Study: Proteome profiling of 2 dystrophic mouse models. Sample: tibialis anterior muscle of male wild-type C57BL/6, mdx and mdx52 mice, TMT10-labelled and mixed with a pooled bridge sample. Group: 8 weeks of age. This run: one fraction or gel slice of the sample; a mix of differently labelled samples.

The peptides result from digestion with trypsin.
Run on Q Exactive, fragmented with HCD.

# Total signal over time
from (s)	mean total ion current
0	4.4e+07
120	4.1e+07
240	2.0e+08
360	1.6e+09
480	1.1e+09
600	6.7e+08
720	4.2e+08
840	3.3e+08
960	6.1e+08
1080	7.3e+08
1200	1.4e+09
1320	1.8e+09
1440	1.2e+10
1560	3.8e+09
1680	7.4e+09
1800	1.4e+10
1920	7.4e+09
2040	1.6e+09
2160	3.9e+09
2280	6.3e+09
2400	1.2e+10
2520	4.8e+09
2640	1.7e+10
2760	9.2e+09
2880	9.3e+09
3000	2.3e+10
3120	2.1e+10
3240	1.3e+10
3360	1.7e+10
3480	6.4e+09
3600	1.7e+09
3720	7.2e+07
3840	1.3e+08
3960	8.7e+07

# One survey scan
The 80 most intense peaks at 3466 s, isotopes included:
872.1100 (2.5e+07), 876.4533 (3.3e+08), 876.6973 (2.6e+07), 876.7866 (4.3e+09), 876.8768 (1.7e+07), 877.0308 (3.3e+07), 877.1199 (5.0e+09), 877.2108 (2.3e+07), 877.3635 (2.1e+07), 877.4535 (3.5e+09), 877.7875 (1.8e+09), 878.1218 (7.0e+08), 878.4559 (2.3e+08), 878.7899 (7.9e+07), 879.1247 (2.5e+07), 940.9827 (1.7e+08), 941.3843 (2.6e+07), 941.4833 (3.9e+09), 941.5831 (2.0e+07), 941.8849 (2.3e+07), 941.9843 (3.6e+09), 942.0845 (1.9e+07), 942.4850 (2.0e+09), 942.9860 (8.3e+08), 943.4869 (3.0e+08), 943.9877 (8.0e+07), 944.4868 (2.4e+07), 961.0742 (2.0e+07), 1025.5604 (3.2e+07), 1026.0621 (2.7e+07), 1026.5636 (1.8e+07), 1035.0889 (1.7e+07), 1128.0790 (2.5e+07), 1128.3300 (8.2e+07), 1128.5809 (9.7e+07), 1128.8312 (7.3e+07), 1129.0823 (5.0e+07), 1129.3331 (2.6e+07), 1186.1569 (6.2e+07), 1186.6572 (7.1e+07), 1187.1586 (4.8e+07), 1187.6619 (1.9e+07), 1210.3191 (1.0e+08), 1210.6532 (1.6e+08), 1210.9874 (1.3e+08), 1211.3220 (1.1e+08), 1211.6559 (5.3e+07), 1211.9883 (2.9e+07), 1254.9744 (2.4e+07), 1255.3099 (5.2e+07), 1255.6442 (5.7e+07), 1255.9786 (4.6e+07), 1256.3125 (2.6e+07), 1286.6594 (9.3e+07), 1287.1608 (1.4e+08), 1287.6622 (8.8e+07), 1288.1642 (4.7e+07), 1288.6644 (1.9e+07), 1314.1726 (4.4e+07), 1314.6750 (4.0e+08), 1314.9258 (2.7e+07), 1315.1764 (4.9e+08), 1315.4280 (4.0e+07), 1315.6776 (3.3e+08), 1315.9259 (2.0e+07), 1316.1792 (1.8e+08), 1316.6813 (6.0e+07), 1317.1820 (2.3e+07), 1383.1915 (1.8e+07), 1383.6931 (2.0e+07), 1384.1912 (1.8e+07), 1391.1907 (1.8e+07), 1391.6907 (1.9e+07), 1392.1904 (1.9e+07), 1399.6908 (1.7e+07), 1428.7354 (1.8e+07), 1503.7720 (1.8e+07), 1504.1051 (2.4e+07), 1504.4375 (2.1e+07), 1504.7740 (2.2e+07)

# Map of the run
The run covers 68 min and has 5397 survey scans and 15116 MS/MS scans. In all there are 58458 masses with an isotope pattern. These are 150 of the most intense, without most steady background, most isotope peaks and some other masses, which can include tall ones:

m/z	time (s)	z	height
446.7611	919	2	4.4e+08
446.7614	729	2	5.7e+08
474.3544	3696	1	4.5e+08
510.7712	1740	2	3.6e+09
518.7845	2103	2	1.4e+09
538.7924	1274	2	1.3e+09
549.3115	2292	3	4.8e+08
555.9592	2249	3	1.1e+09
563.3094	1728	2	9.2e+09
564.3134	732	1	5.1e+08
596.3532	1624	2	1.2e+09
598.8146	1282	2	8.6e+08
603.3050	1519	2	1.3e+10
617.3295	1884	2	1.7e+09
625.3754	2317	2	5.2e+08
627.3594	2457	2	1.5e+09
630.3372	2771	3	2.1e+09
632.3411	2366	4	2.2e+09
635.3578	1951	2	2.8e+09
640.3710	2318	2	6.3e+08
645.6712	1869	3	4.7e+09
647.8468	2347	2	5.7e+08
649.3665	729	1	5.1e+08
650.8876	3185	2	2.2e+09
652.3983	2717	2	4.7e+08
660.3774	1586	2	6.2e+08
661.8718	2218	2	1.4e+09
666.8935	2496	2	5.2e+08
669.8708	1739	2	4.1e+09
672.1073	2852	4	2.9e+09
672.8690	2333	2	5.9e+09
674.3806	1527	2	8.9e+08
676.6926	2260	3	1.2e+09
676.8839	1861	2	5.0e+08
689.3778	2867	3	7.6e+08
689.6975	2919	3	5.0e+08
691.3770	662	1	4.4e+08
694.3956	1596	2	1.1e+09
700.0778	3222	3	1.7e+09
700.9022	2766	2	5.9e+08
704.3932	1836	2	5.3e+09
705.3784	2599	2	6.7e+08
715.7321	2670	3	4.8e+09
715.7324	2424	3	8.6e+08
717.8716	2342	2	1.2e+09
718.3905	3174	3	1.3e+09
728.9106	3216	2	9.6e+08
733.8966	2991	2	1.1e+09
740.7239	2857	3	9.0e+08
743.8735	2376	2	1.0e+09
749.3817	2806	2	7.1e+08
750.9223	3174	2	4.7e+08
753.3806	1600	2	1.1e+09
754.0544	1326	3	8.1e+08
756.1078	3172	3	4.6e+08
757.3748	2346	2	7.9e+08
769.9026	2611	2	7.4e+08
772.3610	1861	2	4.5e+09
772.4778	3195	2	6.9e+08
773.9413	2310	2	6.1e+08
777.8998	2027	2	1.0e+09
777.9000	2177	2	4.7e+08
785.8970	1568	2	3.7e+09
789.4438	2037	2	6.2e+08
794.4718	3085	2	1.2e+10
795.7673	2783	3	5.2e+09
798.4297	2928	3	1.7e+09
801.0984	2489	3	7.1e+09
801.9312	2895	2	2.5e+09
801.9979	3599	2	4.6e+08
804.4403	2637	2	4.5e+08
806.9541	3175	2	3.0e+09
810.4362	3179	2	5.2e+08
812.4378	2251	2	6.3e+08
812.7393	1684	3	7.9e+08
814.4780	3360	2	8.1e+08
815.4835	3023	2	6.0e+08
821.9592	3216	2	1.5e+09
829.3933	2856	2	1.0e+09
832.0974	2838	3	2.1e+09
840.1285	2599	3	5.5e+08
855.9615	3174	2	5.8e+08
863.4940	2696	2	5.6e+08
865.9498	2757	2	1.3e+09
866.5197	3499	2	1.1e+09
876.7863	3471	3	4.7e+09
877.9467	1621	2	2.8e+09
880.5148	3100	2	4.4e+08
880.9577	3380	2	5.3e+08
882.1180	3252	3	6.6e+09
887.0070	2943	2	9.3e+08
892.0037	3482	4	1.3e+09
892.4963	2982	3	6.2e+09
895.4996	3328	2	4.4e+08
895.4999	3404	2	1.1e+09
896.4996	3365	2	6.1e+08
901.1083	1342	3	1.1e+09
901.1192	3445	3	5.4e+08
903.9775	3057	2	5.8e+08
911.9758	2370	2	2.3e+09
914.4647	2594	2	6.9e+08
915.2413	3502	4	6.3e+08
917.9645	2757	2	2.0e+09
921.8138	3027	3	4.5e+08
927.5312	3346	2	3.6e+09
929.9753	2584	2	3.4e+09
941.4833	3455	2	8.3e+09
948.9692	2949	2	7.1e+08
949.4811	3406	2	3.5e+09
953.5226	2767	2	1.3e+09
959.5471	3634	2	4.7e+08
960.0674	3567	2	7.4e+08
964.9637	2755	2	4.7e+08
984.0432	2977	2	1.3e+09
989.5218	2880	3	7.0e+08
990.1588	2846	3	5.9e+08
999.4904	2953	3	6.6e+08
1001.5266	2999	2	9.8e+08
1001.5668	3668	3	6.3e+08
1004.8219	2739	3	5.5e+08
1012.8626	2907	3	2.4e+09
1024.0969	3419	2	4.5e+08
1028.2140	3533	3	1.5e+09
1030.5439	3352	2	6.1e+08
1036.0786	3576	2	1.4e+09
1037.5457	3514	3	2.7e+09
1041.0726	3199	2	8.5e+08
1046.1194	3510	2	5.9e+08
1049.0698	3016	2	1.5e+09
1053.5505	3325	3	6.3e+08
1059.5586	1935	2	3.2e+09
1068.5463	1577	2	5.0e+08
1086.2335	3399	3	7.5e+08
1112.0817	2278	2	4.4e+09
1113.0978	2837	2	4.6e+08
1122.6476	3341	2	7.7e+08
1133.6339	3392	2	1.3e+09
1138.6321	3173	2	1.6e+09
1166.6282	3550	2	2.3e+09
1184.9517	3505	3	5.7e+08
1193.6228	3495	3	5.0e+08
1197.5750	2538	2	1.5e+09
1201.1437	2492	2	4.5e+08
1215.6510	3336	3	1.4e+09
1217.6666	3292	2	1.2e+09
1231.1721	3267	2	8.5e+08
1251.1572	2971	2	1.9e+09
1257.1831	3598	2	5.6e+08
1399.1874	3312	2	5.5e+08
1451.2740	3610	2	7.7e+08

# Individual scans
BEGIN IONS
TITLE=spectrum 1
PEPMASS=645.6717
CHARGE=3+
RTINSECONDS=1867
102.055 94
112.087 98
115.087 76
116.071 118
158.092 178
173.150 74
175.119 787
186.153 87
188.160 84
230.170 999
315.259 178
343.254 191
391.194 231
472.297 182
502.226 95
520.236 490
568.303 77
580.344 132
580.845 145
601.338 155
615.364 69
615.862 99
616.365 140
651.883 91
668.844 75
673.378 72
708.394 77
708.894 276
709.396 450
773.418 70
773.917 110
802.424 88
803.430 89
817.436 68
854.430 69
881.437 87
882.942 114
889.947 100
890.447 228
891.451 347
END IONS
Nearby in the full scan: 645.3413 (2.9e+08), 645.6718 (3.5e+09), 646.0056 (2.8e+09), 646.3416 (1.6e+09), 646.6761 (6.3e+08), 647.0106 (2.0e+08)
Proposed sequence: (+229.16)-LEEAEK(+229.16)AADESER (prob. 90%)
Peak annotations:
102.06  E immonium
112.09  R-NH3 immonium
158.09  y1-NH3
175.12  y1
230.17  tag ion
315.26  a1
343.25  b1
391.19  y3
472.30  b2
502.23  y4-H2O
520.24  y4
601.34  b3
615.36  b7++
615.86  b7++ isotope
616.37  b7++ 2nd isotope
708.39  b9++

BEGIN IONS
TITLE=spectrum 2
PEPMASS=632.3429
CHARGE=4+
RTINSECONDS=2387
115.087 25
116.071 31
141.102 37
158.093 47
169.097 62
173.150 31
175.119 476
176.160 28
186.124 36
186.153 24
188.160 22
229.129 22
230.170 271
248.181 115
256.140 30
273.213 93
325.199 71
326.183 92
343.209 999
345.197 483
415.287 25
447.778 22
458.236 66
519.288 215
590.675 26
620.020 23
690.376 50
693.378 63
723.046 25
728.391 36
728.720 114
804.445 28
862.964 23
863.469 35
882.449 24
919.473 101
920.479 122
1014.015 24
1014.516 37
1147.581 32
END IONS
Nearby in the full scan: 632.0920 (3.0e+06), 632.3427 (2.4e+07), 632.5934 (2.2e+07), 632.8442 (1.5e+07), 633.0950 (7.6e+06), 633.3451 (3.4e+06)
Proposed sequence: (+229.16)-N(+0.98)GK(+229.16)YDLDFK(+229.16)SPDDPAR (prob. 85%)
Peak annotations:
141.10  internal PA-CO
158.09  y1-NH3
169.10  internal PA
175.12  y1
229.13  y2-NH3
230.17  tag ion
325.20  y3-H2O
326.18  y3-NH3
343.21  y3
345.20  b1
415.29  internal GK(+229.16)
458.24  y4
519.29  b5++
590.68  b9+++
690.38  b12+++
693.38  internal GK(+229.16)YD
728.72  b13+++

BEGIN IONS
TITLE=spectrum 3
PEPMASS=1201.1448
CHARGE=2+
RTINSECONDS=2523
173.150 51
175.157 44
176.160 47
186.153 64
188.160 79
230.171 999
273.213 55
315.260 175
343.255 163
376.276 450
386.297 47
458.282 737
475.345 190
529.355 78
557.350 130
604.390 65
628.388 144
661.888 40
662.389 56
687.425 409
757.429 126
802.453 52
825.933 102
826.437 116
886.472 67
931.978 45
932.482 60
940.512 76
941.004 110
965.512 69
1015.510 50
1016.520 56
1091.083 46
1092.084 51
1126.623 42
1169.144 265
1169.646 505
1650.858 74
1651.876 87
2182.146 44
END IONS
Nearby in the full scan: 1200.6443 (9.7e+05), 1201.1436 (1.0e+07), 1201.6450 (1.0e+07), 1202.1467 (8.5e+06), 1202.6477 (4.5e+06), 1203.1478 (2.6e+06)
Proposed sequence: (+229.16)-IDVAEEEK(+229.16)YDM(+15.99)EVK(+229.16) (prob. 99%)
Peak annotations:
230.17  tag ion
315.26  a1
343.26  b1
376.28  y1
458.28  b2
475.35  y2
529.36  a3
557.35  b3
604.39  y3
628.39  b4
687.43  y4-CH4SO
757.43  b5
802.45  y5-CH4SO
825.93  b10++
826.44  b10++ isotope
886.47  b6
965.51  y6-CH4SO
1015.51  b7
1016.52  b7 isotope
1169.14  precursor-CH4SO++
1169.65  precursor-CH4SO++ isotope
1650.86  b10

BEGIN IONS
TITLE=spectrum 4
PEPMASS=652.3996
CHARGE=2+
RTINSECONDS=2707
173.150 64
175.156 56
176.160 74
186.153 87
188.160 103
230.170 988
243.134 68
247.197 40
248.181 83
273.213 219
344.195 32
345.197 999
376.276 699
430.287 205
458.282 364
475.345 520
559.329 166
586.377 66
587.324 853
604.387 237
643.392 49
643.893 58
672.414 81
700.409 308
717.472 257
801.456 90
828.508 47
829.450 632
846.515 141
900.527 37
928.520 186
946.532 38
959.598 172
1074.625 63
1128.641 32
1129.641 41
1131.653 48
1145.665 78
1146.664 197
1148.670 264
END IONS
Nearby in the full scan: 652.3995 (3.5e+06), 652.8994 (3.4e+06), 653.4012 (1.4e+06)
Proposed sequence: (+229.16)-DLELEVK(+229.16) (prob. 99%)
Peak annotations:
230.17  tag ion
243.13  internal LE
345.20  b1
376.28  y1
430.29  a2
458.28  b2
475.35  y2
559.33  a3
586.38  y3-H2O
587.32  b3
604.39  y3
643.39  precursor-H2O++
643.89  precursor-H2O++ isotope
672.41  a4
700.41  b4
717.47  y4
801.46  a5
828.51  y5-H2O
829.45  b5
846.52  y5
900.53  a6
928.52  b6
959.60  y6

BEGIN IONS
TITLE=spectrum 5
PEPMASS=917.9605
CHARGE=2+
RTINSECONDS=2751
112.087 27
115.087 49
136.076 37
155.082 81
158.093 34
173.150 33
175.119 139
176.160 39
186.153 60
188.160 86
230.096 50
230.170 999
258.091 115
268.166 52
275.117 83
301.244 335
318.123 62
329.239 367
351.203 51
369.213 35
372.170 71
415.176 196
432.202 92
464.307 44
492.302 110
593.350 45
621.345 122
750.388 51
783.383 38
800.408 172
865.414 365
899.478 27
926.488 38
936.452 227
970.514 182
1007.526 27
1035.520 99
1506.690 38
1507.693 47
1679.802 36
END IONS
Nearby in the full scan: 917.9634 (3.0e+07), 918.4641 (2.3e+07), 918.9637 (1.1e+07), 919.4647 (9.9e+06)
Proposed sequence: (+229.16)-VYEEDAVPGLTPC(+57.02)R (prob. 90%)
Peak annotations:
112.09  R-NH3 immonium
136.08  Y immonium
155.08  internal PG
158.09  y1-NH3
175.12  y1
230.10  internal PC(+57.02)-CO
230.17  tag ion
258.09  internal PC(+57.02)
268.17  internal AVP
301.24  a1
318.12  y2-NH3
329.24  b1
369.21  internal PGLT
415.18  y3-NH3
432.20  y3
464.31  a2
492.30  b2
593.35  a3
621.35  b3
750.39  b4
783.38  y7-NH3
800.41  y7
865.41  b5
899.48  y8
936.45  b6
970.51  y9
1007.53  a7
1035.52  b7
1506.69  y13
1507.69  y13 isotope

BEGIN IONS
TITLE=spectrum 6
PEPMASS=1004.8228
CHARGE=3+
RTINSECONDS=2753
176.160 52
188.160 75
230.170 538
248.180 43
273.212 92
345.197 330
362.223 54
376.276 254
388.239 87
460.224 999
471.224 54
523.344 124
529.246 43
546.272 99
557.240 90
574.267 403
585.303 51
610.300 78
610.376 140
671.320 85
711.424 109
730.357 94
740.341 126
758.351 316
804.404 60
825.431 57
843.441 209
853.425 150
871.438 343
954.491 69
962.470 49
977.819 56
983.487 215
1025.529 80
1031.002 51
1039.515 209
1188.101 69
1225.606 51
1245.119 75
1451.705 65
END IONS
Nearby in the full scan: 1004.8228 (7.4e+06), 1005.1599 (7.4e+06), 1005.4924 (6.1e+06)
Proposed sequence: (+229.16)-DDNPSLPPFERPEAEAM(+15.99)C(+57.02)TSFK(+229.16) (prob. 99%)
Peak annotations:
230.17  tag ion
345.20  b1
376.28  y1
460.22  b2
471.22  internal PPFE
523.34  y2
546.27  a3
557.24  b3-NH3
574.27  b3
610.38  y3
671.32  b4
711.42  y4
730.36  a5
740.34  b5-H2O
758.35  b5
843.44  a6
853.43  b6-H2O
871.44  b6
954.49  y6-CH4SO
962.47  b15++
983.49  precursor-CH4SO+++
1025.53  y7-CH4SO
1225.61  y9-CH4SO
1451.71  y11-CH4SO

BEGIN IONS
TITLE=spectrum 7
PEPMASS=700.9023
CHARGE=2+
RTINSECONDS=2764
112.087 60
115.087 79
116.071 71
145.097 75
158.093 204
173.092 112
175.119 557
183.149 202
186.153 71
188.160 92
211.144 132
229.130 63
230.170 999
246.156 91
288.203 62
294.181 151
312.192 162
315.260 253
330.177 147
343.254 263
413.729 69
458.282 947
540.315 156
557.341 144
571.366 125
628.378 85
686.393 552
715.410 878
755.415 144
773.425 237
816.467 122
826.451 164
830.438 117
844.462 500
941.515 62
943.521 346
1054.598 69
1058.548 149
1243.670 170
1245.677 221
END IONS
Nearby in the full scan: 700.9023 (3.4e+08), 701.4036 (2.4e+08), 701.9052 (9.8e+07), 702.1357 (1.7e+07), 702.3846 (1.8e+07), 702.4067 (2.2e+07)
Proposed sequence: (+229.16)-LDIDSAPITAR (prob. 99%)
Peak annotations:
112.09  R-NH3 immonium
145.10  internal TA-CO
158.09  y1-NH3
173.09  internal TA
175.12  y1
183.15  internal PI-CO
211.14  internal PI
229.13  y2-NH3
230.17  tag ion
246.16  y2
294.18  internal PIT-H2O
312.19  internal PIT
315.26  a1
330.18  y3-NH3
343.25  b1
458.28  b2
540.32  y5-NH3
557.34  y5
571.37  b3
628.38  y6
686.39  b4
715.41  y7
755.42  b5-H2O
773.43  b5
816.47  a6
826.45  b6-H2O
830.44  y8
844.46  b6
941.52  b7
943.52  y9
1054.60  b8
1058.55  y10

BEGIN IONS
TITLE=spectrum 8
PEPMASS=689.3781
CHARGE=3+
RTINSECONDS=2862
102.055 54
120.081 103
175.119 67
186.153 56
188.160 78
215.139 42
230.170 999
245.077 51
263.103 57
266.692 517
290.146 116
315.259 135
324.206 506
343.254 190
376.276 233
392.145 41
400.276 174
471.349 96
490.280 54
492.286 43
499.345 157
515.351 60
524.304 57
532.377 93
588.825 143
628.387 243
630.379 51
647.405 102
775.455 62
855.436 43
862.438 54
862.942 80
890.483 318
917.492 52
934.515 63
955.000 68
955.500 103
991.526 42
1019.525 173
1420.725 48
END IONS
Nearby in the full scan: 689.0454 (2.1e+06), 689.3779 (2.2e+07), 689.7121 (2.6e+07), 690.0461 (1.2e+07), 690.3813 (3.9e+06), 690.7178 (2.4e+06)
Proposed sequence: (+229.16)-LGVEFDEITADDRK(+229.16) (prob. 99%)
Peak annotations:
102.06  E immonium
120.08  F immonium
215.14  internal IT
230.17  tag ion
245.08  internal DE
263.10  internal FD
266.69  y2++
315.26  a1
324.21  y3++
343.25  b1
376.28  y1
392.15  internal EFD
400.28  b2
471.35  a3
499.35  b3
515.35  y2-NH3
524.30  y7++
532.38  y2
588.83  y8++
628.39  b4
630.38  y3-NH3
647.41  y3
775.46  b5
862.44  y13++
862.94  y13++ isotope
890.48  b6
917.49  y6-NH3
934.52  y6
991.53  a7
1019.53  b7
1420.73  y10-H2O

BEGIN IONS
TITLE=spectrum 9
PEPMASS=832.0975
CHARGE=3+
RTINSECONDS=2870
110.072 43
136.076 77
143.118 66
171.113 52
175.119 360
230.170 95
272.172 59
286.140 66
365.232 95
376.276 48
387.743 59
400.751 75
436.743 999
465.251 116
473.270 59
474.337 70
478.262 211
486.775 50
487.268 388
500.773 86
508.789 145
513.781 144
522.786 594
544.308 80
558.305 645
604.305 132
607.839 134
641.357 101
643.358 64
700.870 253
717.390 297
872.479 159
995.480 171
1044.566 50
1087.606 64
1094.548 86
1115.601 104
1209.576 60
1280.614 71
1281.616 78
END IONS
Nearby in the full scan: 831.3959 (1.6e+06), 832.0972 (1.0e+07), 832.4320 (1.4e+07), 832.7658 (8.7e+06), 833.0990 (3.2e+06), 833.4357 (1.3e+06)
Proposed sequence: (+229.16)-RGTGGVDTAAVADVYDISNIDR (prob. 99%)
Peak annotations:
136.08  Y immonium
143.12  internal AV-CO
171.11  internal AV
175.12  y1
230.17  tag ion
286.14  internal VAD
436.74  b7++
478.26  b8-H2O++
487.27  b8++
513.78  b9-H2O++
522.79  b9++
558.31  b10++
604.31  y5
607.84  b11++
641.36  b5-NH3
643.36  b12++
700.87  b13++
717.39  y6
872.48  b7
995.48  y8
1044.57  b9
1087.61  a10
1094.55  y9
1115.60  b10
1209.58  y10
1280.61  y11
1281.62  y11 isotope

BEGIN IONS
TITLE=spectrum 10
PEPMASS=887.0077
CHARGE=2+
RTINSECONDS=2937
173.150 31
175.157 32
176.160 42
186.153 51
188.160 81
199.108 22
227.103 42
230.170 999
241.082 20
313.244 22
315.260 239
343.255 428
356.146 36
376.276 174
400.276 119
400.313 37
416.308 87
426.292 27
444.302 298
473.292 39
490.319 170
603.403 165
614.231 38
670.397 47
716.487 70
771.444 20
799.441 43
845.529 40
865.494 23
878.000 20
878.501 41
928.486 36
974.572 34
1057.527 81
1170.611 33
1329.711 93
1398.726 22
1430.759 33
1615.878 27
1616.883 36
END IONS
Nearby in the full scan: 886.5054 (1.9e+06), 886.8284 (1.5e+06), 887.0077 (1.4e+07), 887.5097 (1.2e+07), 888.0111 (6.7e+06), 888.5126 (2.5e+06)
Proposed sequence: (+229.16)-LTPEEEEILNK(+229.16) (prob. 99%)
Peak annotations:
199.11  internal TP
227.10  internal PE
230.17  tag ion
315.26  a1
343.26  b1
356.15  internal PEE
376.28  y1
416.31  a2
426.29  b2-H2O
444.30  b2
473.29  y2-NH3
490.32  y2
603.40  y3
614.23  internal PEEEE
670.40  b4
716.49  y4
771.44  a5
799.44  b5
845.53  y5
878.00  precursor-H2O++
878.50  precursor-NH3++
928.49  b6
974.57  y6
1057.53  b7
1170.61  b8
1329.71  y9
1430.76  y10

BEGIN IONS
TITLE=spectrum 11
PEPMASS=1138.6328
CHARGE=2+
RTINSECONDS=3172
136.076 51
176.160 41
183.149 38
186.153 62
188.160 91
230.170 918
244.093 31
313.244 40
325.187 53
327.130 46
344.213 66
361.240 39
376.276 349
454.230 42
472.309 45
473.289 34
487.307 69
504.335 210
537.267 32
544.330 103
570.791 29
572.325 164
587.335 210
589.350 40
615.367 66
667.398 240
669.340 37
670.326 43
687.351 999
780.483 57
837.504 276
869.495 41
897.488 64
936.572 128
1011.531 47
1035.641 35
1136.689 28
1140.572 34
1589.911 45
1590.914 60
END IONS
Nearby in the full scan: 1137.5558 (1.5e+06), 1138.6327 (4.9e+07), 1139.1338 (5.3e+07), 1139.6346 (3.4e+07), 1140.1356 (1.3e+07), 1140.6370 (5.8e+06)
Proposed sequence: (+229.16)-NK(+100.02)DPLNETVVGLYQK(+229.16) (prob. 90%)
Peak annotations:
136.08  Y immonium
230.17  tag ion
244.09  internal NE
325.19  internal PLN
344.21  b1
376.28  y1
454.23  internal PLNE
487.31  y2-NH3
504.34  y2
544.33  a2
570.79  b7++
572.33  b2
667.40  y3
669.34  b3-H2O
670.33  b3-NH3
687.35  b3
780.48  y4
837.50  y5
869.50  a5
897.49  b5
936.57  y6
1011.53  b6
1035.64  y7
1136.69  y8
1140.57  b7
1589.91  y12
1590.91  y12 isotope

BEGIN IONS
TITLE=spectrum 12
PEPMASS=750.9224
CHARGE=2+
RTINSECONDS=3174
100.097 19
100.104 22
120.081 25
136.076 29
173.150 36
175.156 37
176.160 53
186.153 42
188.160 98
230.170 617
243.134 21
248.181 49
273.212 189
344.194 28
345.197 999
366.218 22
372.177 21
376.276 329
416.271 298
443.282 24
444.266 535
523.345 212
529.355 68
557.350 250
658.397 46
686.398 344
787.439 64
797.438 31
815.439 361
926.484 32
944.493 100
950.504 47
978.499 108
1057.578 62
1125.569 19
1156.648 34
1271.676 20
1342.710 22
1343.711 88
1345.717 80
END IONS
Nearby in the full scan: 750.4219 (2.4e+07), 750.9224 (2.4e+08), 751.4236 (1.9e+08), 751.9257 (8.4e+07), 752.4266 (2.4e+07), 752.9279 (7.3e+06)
Proposed sequence: (+229.16)-DVIEEYFK(+229.16) (prob. 99%)
Peak annotations:
120.08  F immonium
136.08  Y immonium
230.17  tag ion
243.13  internal IE
345.20  b1
372.18  internal IEE
376.28  y1
416.27  a2
444.27  b2
523.35  y2
529.36  a3
557.35  b3
658.40  a4
686.40  b4
787.44  a5
797.44  y4-H2O
815.44  b5
926.48  y5-H2O
944.49  y5
950.50  a6
978.50  b6
1057.58  y6
1125.57  b7
1156.65  y7

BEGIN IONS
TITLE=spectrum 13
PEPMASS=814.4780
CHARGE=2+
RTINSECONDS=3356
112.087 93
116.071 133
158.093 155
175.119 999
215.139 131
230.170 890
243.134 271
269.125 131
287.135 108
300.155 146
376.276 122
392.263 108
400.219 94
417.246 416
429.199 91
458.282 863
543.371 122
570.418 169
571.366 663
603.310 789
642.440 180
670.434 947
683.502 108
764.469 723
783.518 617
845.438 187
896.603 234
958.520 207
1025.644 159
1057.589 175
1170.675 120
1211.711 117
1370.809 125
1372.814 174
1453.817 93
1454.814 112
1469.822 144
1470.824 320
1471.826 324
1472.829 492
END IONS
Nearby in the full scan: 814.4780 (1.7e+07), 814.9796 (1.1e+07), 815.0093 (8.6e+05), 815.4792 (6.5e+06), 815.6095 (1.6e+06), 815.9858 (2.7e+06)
Proposed sequence: (+229.16)-K(+100.02)LVILEGELER (prob. 90%)
Peak annotations:
112.09  R-NH3 immonium
158.09  y1-NH3
175.12  y1
215.14  internal LE-CO
230.17  tag ion
243.13  internal LE
287.14  y2-NH3
300.16  internal LEG
400.22  y3-NH3
417.25  y3
429.20  internal LEGE
458.28  b1
543.37  a2
571.37  b2
603.31  y5
642.44  a3
670.43  b3
783.52  b4
845.44  y7
896.60  b5
958.52  y8
1025.64  b6
1057.59  y9
1170.68  y10
1211.71  b8

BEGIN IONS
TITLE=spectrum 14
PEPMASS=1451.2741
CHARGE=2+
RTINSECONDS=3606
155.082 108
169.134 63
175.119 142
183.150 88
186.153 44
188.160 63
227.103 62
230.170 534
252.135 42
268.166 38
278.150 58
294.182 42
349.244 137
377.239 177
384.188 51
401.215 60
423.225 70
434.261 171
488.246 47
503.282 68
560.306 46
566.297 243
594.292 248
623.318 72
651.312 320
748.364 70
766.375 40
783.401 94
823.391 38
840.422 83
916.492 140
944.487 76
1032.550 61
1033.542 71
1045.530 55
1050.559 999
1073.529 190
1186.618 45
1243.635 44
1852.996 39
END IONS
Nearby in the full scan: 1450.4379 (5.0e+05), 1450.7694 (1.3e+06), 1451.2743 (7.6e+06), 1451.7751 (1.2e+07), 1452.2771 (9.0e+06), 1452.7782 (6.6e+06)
Proposed sequence: (+229.16)-FGC(+57.02)GPPVEIGPILAVDPLGPPTSPER (prob. 99%)
Peak annotations:
155.08  internal GP
175.12  y1
227.10  internal PE
230.17  tag ion
252.14  internal GPP
268.17  internal IGP
294.18  internal PPV
349.24  a1
377.24  b1
384.19  y3-NH3
401.22  y3
423.23  internal PPVE
434.26  b2
488.25  y4
566.30  a3
594.29  b3
623.32  a4
651.31  b4
748.36  b5
766.38  y7-NH3
783.40  y7
823.39  y8-NH3
840.42  y8
916.49  a7
944.49  b7
1032.55  y10-H2O
1033.54  y10-NH3
1045.53  a8
1050.56  y10
1073.53  b8
1186.62  b9
1243.64  b10

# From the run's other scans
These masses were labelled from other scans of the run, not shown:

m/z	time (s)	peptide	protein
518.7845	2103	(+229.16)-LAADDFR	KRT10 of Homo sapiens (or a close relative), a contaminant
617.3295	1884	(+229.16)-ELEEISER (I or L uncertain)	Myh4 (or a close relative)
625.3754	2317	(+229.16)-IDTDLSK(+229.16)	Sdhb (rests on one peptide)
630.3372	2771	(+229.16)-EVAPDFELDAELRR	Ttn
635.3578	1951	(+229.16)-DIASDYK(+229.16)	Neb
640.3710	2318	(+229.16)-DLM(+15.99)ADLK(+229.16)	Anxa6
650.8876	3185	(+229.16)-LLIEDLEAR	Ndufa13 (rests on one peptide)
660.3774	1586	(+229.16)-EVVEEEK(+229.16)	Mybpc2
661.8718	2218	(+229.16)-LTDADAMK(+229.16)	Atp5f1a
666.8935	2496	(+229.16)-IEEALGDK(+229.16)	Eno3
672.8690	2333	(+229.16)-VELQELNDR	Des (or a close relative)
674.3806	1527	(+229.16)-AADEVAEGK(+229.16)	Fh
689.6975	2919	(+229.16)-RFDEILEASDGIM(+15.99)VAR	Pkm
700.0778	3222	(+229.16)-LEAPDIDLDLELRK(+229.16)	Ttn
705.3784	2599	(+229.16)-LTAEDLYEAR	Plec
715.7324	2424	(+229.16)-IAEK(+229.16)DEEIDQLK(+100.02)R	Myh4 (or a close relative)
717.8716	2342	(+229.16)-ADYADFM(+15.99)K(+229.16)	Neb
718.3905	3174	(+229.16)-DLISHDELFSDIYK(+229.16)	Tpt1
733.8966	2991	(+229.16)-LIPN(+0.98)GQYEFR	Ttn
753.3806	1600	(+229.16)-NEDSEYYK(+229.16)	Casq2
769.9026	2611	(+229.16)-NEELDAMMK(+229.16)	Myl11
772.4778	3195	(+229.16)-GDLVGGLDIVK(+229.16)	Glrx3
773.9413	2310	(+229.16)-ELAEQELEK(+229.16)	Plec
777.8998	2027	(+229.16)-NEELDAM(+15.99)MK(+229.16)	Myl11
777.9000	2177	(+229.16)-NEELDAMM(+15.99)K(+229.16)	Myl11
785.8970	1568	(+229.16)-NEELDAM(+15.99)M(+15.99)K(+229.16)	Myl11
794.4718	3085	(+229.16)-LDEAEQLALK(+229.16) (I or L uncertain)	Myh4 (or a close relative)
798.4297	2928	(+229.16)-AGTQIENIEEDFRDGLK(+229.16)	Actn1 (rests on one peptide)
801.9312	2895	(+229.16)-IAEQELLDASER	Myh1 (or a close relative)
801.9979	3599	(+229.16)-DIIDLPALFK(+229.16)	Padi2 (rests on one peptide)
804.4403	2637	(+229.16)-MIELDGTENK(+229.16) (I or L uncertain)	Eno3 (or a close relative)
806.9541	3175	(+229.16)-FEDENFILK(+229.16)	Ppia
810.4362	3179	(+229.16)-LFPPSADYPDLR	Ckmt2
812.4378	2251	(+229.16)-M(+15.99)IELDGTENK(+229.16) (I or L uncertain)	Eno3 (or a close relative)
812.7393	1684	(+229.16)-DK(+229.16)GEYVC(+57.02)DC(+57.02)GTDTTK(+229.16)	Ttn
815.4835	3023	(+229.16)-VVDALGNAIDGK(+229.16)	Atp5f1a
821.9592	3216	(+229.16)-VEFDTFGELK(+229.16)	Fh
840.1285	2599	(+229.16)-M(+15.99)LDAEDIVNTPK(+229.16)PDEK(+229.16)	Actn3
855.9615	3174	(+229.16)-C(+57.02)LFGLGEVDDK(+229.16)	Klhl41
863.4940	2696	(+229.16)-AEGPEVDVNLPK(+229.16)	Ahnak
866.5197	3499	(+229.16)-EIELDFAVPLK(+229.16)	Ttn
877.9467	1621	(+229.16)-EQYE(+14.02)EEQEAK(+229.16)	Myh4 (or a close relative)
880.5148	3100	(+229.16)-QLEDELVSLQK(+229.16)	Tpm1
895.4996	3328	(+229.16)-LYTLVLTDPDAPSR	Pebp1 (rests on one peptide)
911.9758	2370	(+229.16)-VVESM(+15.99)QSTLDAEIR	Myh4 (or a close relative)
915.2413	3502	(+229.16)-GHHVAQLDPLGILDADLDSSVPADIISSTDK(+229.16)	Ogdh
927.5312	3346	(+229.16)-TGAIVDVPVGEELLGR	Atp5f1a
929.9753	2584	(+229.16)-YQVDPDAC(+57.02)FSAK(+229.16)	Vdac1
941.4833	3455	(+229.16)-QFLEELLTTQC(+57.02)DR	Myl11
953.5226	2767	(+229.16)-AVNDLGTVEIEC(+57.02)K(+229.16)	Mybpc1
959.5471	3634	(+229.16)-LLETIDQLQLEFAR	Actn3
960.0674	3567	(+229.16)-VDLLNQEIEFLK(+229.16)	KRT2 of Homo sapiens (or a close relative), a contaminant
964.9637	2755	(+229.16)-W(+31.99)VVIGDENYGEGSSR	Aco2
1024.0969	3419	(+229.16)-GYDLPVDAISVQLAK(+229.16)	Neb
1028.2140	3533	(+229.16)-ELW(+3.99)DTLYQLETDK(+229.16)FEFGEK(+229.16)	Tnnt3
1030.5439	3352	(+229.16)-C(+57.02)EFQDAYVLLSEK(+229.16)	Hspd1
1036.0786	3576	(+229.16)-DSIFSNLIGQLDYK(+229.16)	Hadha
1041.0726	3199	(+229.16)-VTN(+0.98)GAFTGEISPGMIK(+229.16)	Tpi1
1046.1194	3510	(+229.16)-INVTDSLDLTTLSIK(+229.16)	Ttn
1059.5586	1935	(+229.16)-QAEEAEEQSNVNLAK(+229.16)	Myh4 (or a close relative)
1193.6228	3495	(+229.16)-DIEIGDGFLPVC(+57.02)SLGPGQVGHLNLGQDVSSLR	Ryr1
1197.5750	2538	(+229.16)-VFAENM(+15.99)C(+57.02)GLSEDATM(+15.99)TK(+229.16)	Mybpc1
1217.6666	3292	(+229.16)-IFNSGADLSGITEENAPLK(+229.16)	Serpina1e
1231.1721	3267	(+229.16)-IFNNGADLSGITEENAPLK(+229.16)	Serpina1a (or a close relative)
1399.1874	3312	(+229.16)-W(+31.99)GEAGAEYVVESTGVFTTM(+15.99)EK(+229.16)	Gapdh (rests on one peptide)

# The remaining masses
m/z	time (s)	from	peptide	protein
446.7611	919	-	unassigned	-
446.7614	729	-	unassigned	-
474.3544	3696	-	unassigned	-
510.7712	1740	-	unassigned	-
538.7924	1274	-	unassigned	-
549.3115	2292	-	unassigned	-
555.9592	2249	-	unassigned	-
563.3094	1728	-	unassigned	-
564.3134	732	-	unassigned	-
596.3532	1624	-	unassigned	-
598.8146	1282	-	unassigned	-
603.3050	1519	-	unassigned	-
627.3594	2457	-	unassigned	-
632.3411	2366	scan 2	(+229.16)-N(+0.98)GK(+229.16)YDLDFK(+229.16)SPDDPAR	Eno3
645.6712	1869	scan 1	(+229.16)-LEEAEK(+229.16)AADESER	Tpm1 (or a close relative)
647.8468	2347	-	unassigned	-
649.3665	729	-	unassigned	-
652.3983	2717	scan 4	(+229.16)-DLELEVK(+229.16)	Neb
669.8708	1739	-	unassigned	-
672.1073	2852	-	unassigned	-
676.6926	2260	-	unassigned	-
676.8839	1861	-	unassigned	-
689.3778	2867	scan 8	(+229.16)-LGVEFDEITADDRK(+229.16)	Fabp4
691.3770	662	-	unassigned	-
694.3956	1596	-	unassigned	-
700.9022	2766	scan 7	(+229.16)-LDIDSAPITAR	Pkm
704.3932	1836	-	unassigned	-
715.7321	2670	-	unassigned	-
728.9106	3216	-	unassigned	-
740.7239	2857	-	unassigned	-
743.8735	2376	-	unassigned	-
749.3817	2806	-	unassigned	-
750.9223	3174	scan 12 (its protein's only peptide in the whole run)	(+229.16)-DVIEEYFK(+229.16)	Rps12 (rests on one peptide)
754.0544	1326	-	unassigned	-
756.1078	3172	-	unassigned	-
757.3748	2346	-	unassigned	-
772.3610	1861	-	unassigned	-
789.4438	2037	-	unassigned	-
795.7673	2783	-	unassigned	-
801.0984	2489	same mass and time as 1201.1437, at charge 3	(+229.16)-IDVAEEEK(+229.16)YDM(+15.99)EVK(+229.16)	Tnni2
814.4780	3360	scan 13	(+229.16)-K(+100.02)LVILEGELER	Tpm2
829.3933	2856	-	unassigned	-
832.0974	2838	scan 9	(+229.16)-RGTGGVDTAAVADVYDISNIDR	Ckmt2
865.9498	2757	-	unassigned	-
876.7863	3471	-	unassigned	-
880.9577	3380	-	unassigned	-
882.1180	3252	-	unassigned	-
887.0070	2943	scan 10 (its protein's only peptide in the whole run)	(+229.16)-LTPEEEEILNK(+229.16)	Rps8 (rests on one peptide)
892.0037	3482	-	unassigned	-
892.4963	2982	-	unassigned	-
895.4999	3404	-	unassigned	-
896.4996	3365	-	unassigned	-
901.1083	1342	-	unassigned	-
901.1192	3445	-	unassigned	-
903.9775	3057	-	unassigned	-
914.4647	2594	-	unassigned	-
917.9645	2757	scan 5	(+229.16)-VYEEDAVPGLTPC(+57.02)R	Uqcrc1
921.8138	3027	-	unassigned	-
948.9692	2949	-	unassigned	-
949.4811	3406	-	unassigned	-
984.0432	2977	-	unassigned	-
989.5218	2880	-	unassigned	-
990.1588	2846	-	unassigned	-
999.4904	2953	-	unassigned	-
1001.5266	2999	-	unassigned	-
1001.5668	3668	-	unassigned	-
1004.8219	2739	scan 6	(+229.16)-DDNPSLPPFERPEAEAM(+15.99)C(+57.02)TSFK(+229.16)	Alb
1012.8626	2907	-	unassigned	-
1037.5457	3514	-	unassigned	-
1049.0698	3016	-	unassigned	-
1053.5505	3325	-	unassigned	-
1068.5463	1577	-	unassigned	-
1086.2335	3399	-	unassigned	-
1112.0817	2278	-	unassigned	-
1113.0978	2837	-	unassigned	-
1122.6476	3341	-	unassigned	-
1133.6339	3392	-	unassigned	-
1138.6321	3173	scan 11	(+229.16)-NK(+100.02)DPLNETVVGLYQK(+229.16)	Myh4 (or a close relative)
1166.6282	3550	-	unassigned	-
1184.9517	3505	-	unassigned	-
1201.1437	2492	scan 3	(+229.16)-IDVAEEEK(+229.16)YDM(+15.99)EVK(+229.16)	Tnni2
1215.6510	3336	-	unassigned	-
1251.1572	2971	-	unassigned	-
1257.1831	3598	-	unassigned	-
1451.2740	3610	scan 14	(+229.16)-FGC(+57.02)GPPVEIGPILAVDPLGPPTSPER	Ttn

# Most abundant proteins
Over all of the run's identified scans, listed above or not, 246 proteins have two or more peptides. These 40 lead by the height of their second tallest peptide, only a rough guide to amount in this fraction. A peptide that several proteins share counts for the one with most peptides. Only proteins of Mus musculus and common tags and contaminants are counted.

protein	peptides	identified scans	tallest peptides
Myosin-4 (Myh4, Q5SX39)	82	221	1.2e+10 1.2e+10 8.2e+09
Myosin regulatory light chain 11 (Myl11, P97457)	12	37	8.3e+09 3.7e+09 3.7e+08
Titin (Ttn, A2ASS6)	148	198	2.1e+09 1.7e+09 1.1e+09
ATP synthase F(1) complex subunit alpha, mitochondrial (Atp5f1a, Q03265)	9	17	3.6e+09 1.4e+09 6.0e+08
Myosin-binding protein C, slow-type (Mybpc1, Q6P6L5)	12	23	1.5e+09 1.3e+09 1.2e+08
Nebulin (Neb, A0A571BF58)	34	59	2.8e+09 1.2e+09 4.7e+08
Fumarate hydratase, mitochondrial (Fh, P97807)	2	4	1.5e+09 8.9e+08
Desmin (Des, P31001)	7	16	5.9e+09 7.1e+08 9.5e+07
Actin, alpha skeletal muscle (Acta1, P68134)	12	73	9.5e+09 6.7e+08 3.8e+08
Beta-enolase (Eno3, P21550)	8	16	2.2e+09 6.3e+08 5.2e+08
Plectin (Plec, Q9QXS1)	18	20	6.7e+08 6.1e+08 4.7e+08
Creatine kinase S-type, mitochondrial (Ckmt2, Q6P8J7)	5	10	2.1e+09 5.2e+08 2.5e+07
Pyruvate kinase PKM (Pkm, P52480)	9	13	5.9e+08 5.0e+08 2.2e+08
Alpha-actinin-3 (Actn3, O88990)	15	23	5.5e+08 4.7e+08 8.4e+07
Tropomyosin alpha-1 chain (Tpm1, P58771)	14	26	4.7e+09 4.4e+08 1.9e+08
Keratin, type I cytoskeletal 10 (KRT10, P13645, Homo sapiens), a common contaminant	4	9	1.4e+09 4.2e+08 3.6e+08
Ryanodine receptor 1 (Ryr1, E9PZQ0)	11	14	5.0e+08 3.9e+08 8.1e+07
Troponin I, fast skeletal muscle (Tnni2, P13412)	2	24	4.5e+08 3.0e+08
AMP deaminase 1 (Ampd1, Q3V1D3)	5	5	4.2e+08 2.4e+08 6.6e+06
Sarcoplasmic/endoplasmic reticulum calcium ATPase 1 (Atp2a1, Q8R429)	10	10	1.9e+08 1.8e+08 1.6e+08
Parvalbumin alpha (Pvalb, P32848)	4	10	4.3e+08 1.8e+08 7.9e+07
Creatine kinase M-type (Ckm, P07310)	12	19	2.5e+08 1.6e+08 7.4e+07
Phosphorylase b kinase regulatory subunit alpha, skeletal muscle isoform (Phka1, P18826)	2	3	2.7e+08 1.6e+08
Albumin (Alb, P07724)	5	9	5.5e+08 1.5e+08 5.4e+07
Aconitate hydratase, mitochondrial (Aco2, Q99KI0)	3	8	4.7e+08 1.5e+08 5.3e+07
Annexin A6 (Anxa6, P14824)	4	7	6.3e+08 1.4e+08 1.5e+07
Glycogen phosphorylase, muscle form (Pygm, Q9WUB3)	12	20	1.7e+08 1.3e+08 5.0e+07
AHNAK nucleoprotein (Ahnak, E9Q616)	12	15	5.6e+08 1.3e+08 1.2e+08
Myosin light chain 1/3, skeletal muscle isoform (Myl1, P05977)	6	7	2.8e+08 1.2e+08 3.8e+07
Laminin subunit beta-1 (Lamb1, P02469)	4	4	1.2e+08 9.5e+07 6.2e+06
Myosin-1 (Myh1, Q5SX40)	17	27	2.5e+09 8.8e+07 2.8e+07
Troponin T, fast skeletal muscle (Tnnt3, Q9QZ47)	6	11	1.5e+09 8.3e+07 6.5e+07
Electron transfer flavoprotein subunit beta (Etfb, Q9DCW4)	2	3	2.7e+08 8.3e+07
Fructose-bisphosphate aldolase A (Aldoa, P05064)	6	9	4.8e+08 8.2e+07 5.3e+07
Myosin-binding protein C, fast-type (Mybpc2, Q5XKE0)	14	18	6.2e+08 7.9e+07 7.5e+07
Transitional endoplasmic reticulum ATPase (Vcp, Q01853)	2	3	1.1e+08 7.9e+07
Obscurin (Obscn, A2AAJ9)	10	13	1.8e+08 7.7e+07 4.0e+07
Cytoplasmic dynein 1 heavy chain 1 (Dync1h1, Q9JHU4)	5	7	1.6e+08 7.0e+07 1.4e+07
Glutaredoxin-3 (Glrx3, Q9CQM9)	2	2	6.9e+08 6.9e+07
Tropomyosin beta chain (Tpm2, P58774)	7	10	8.1e+08 6.5e+07 3.9e+07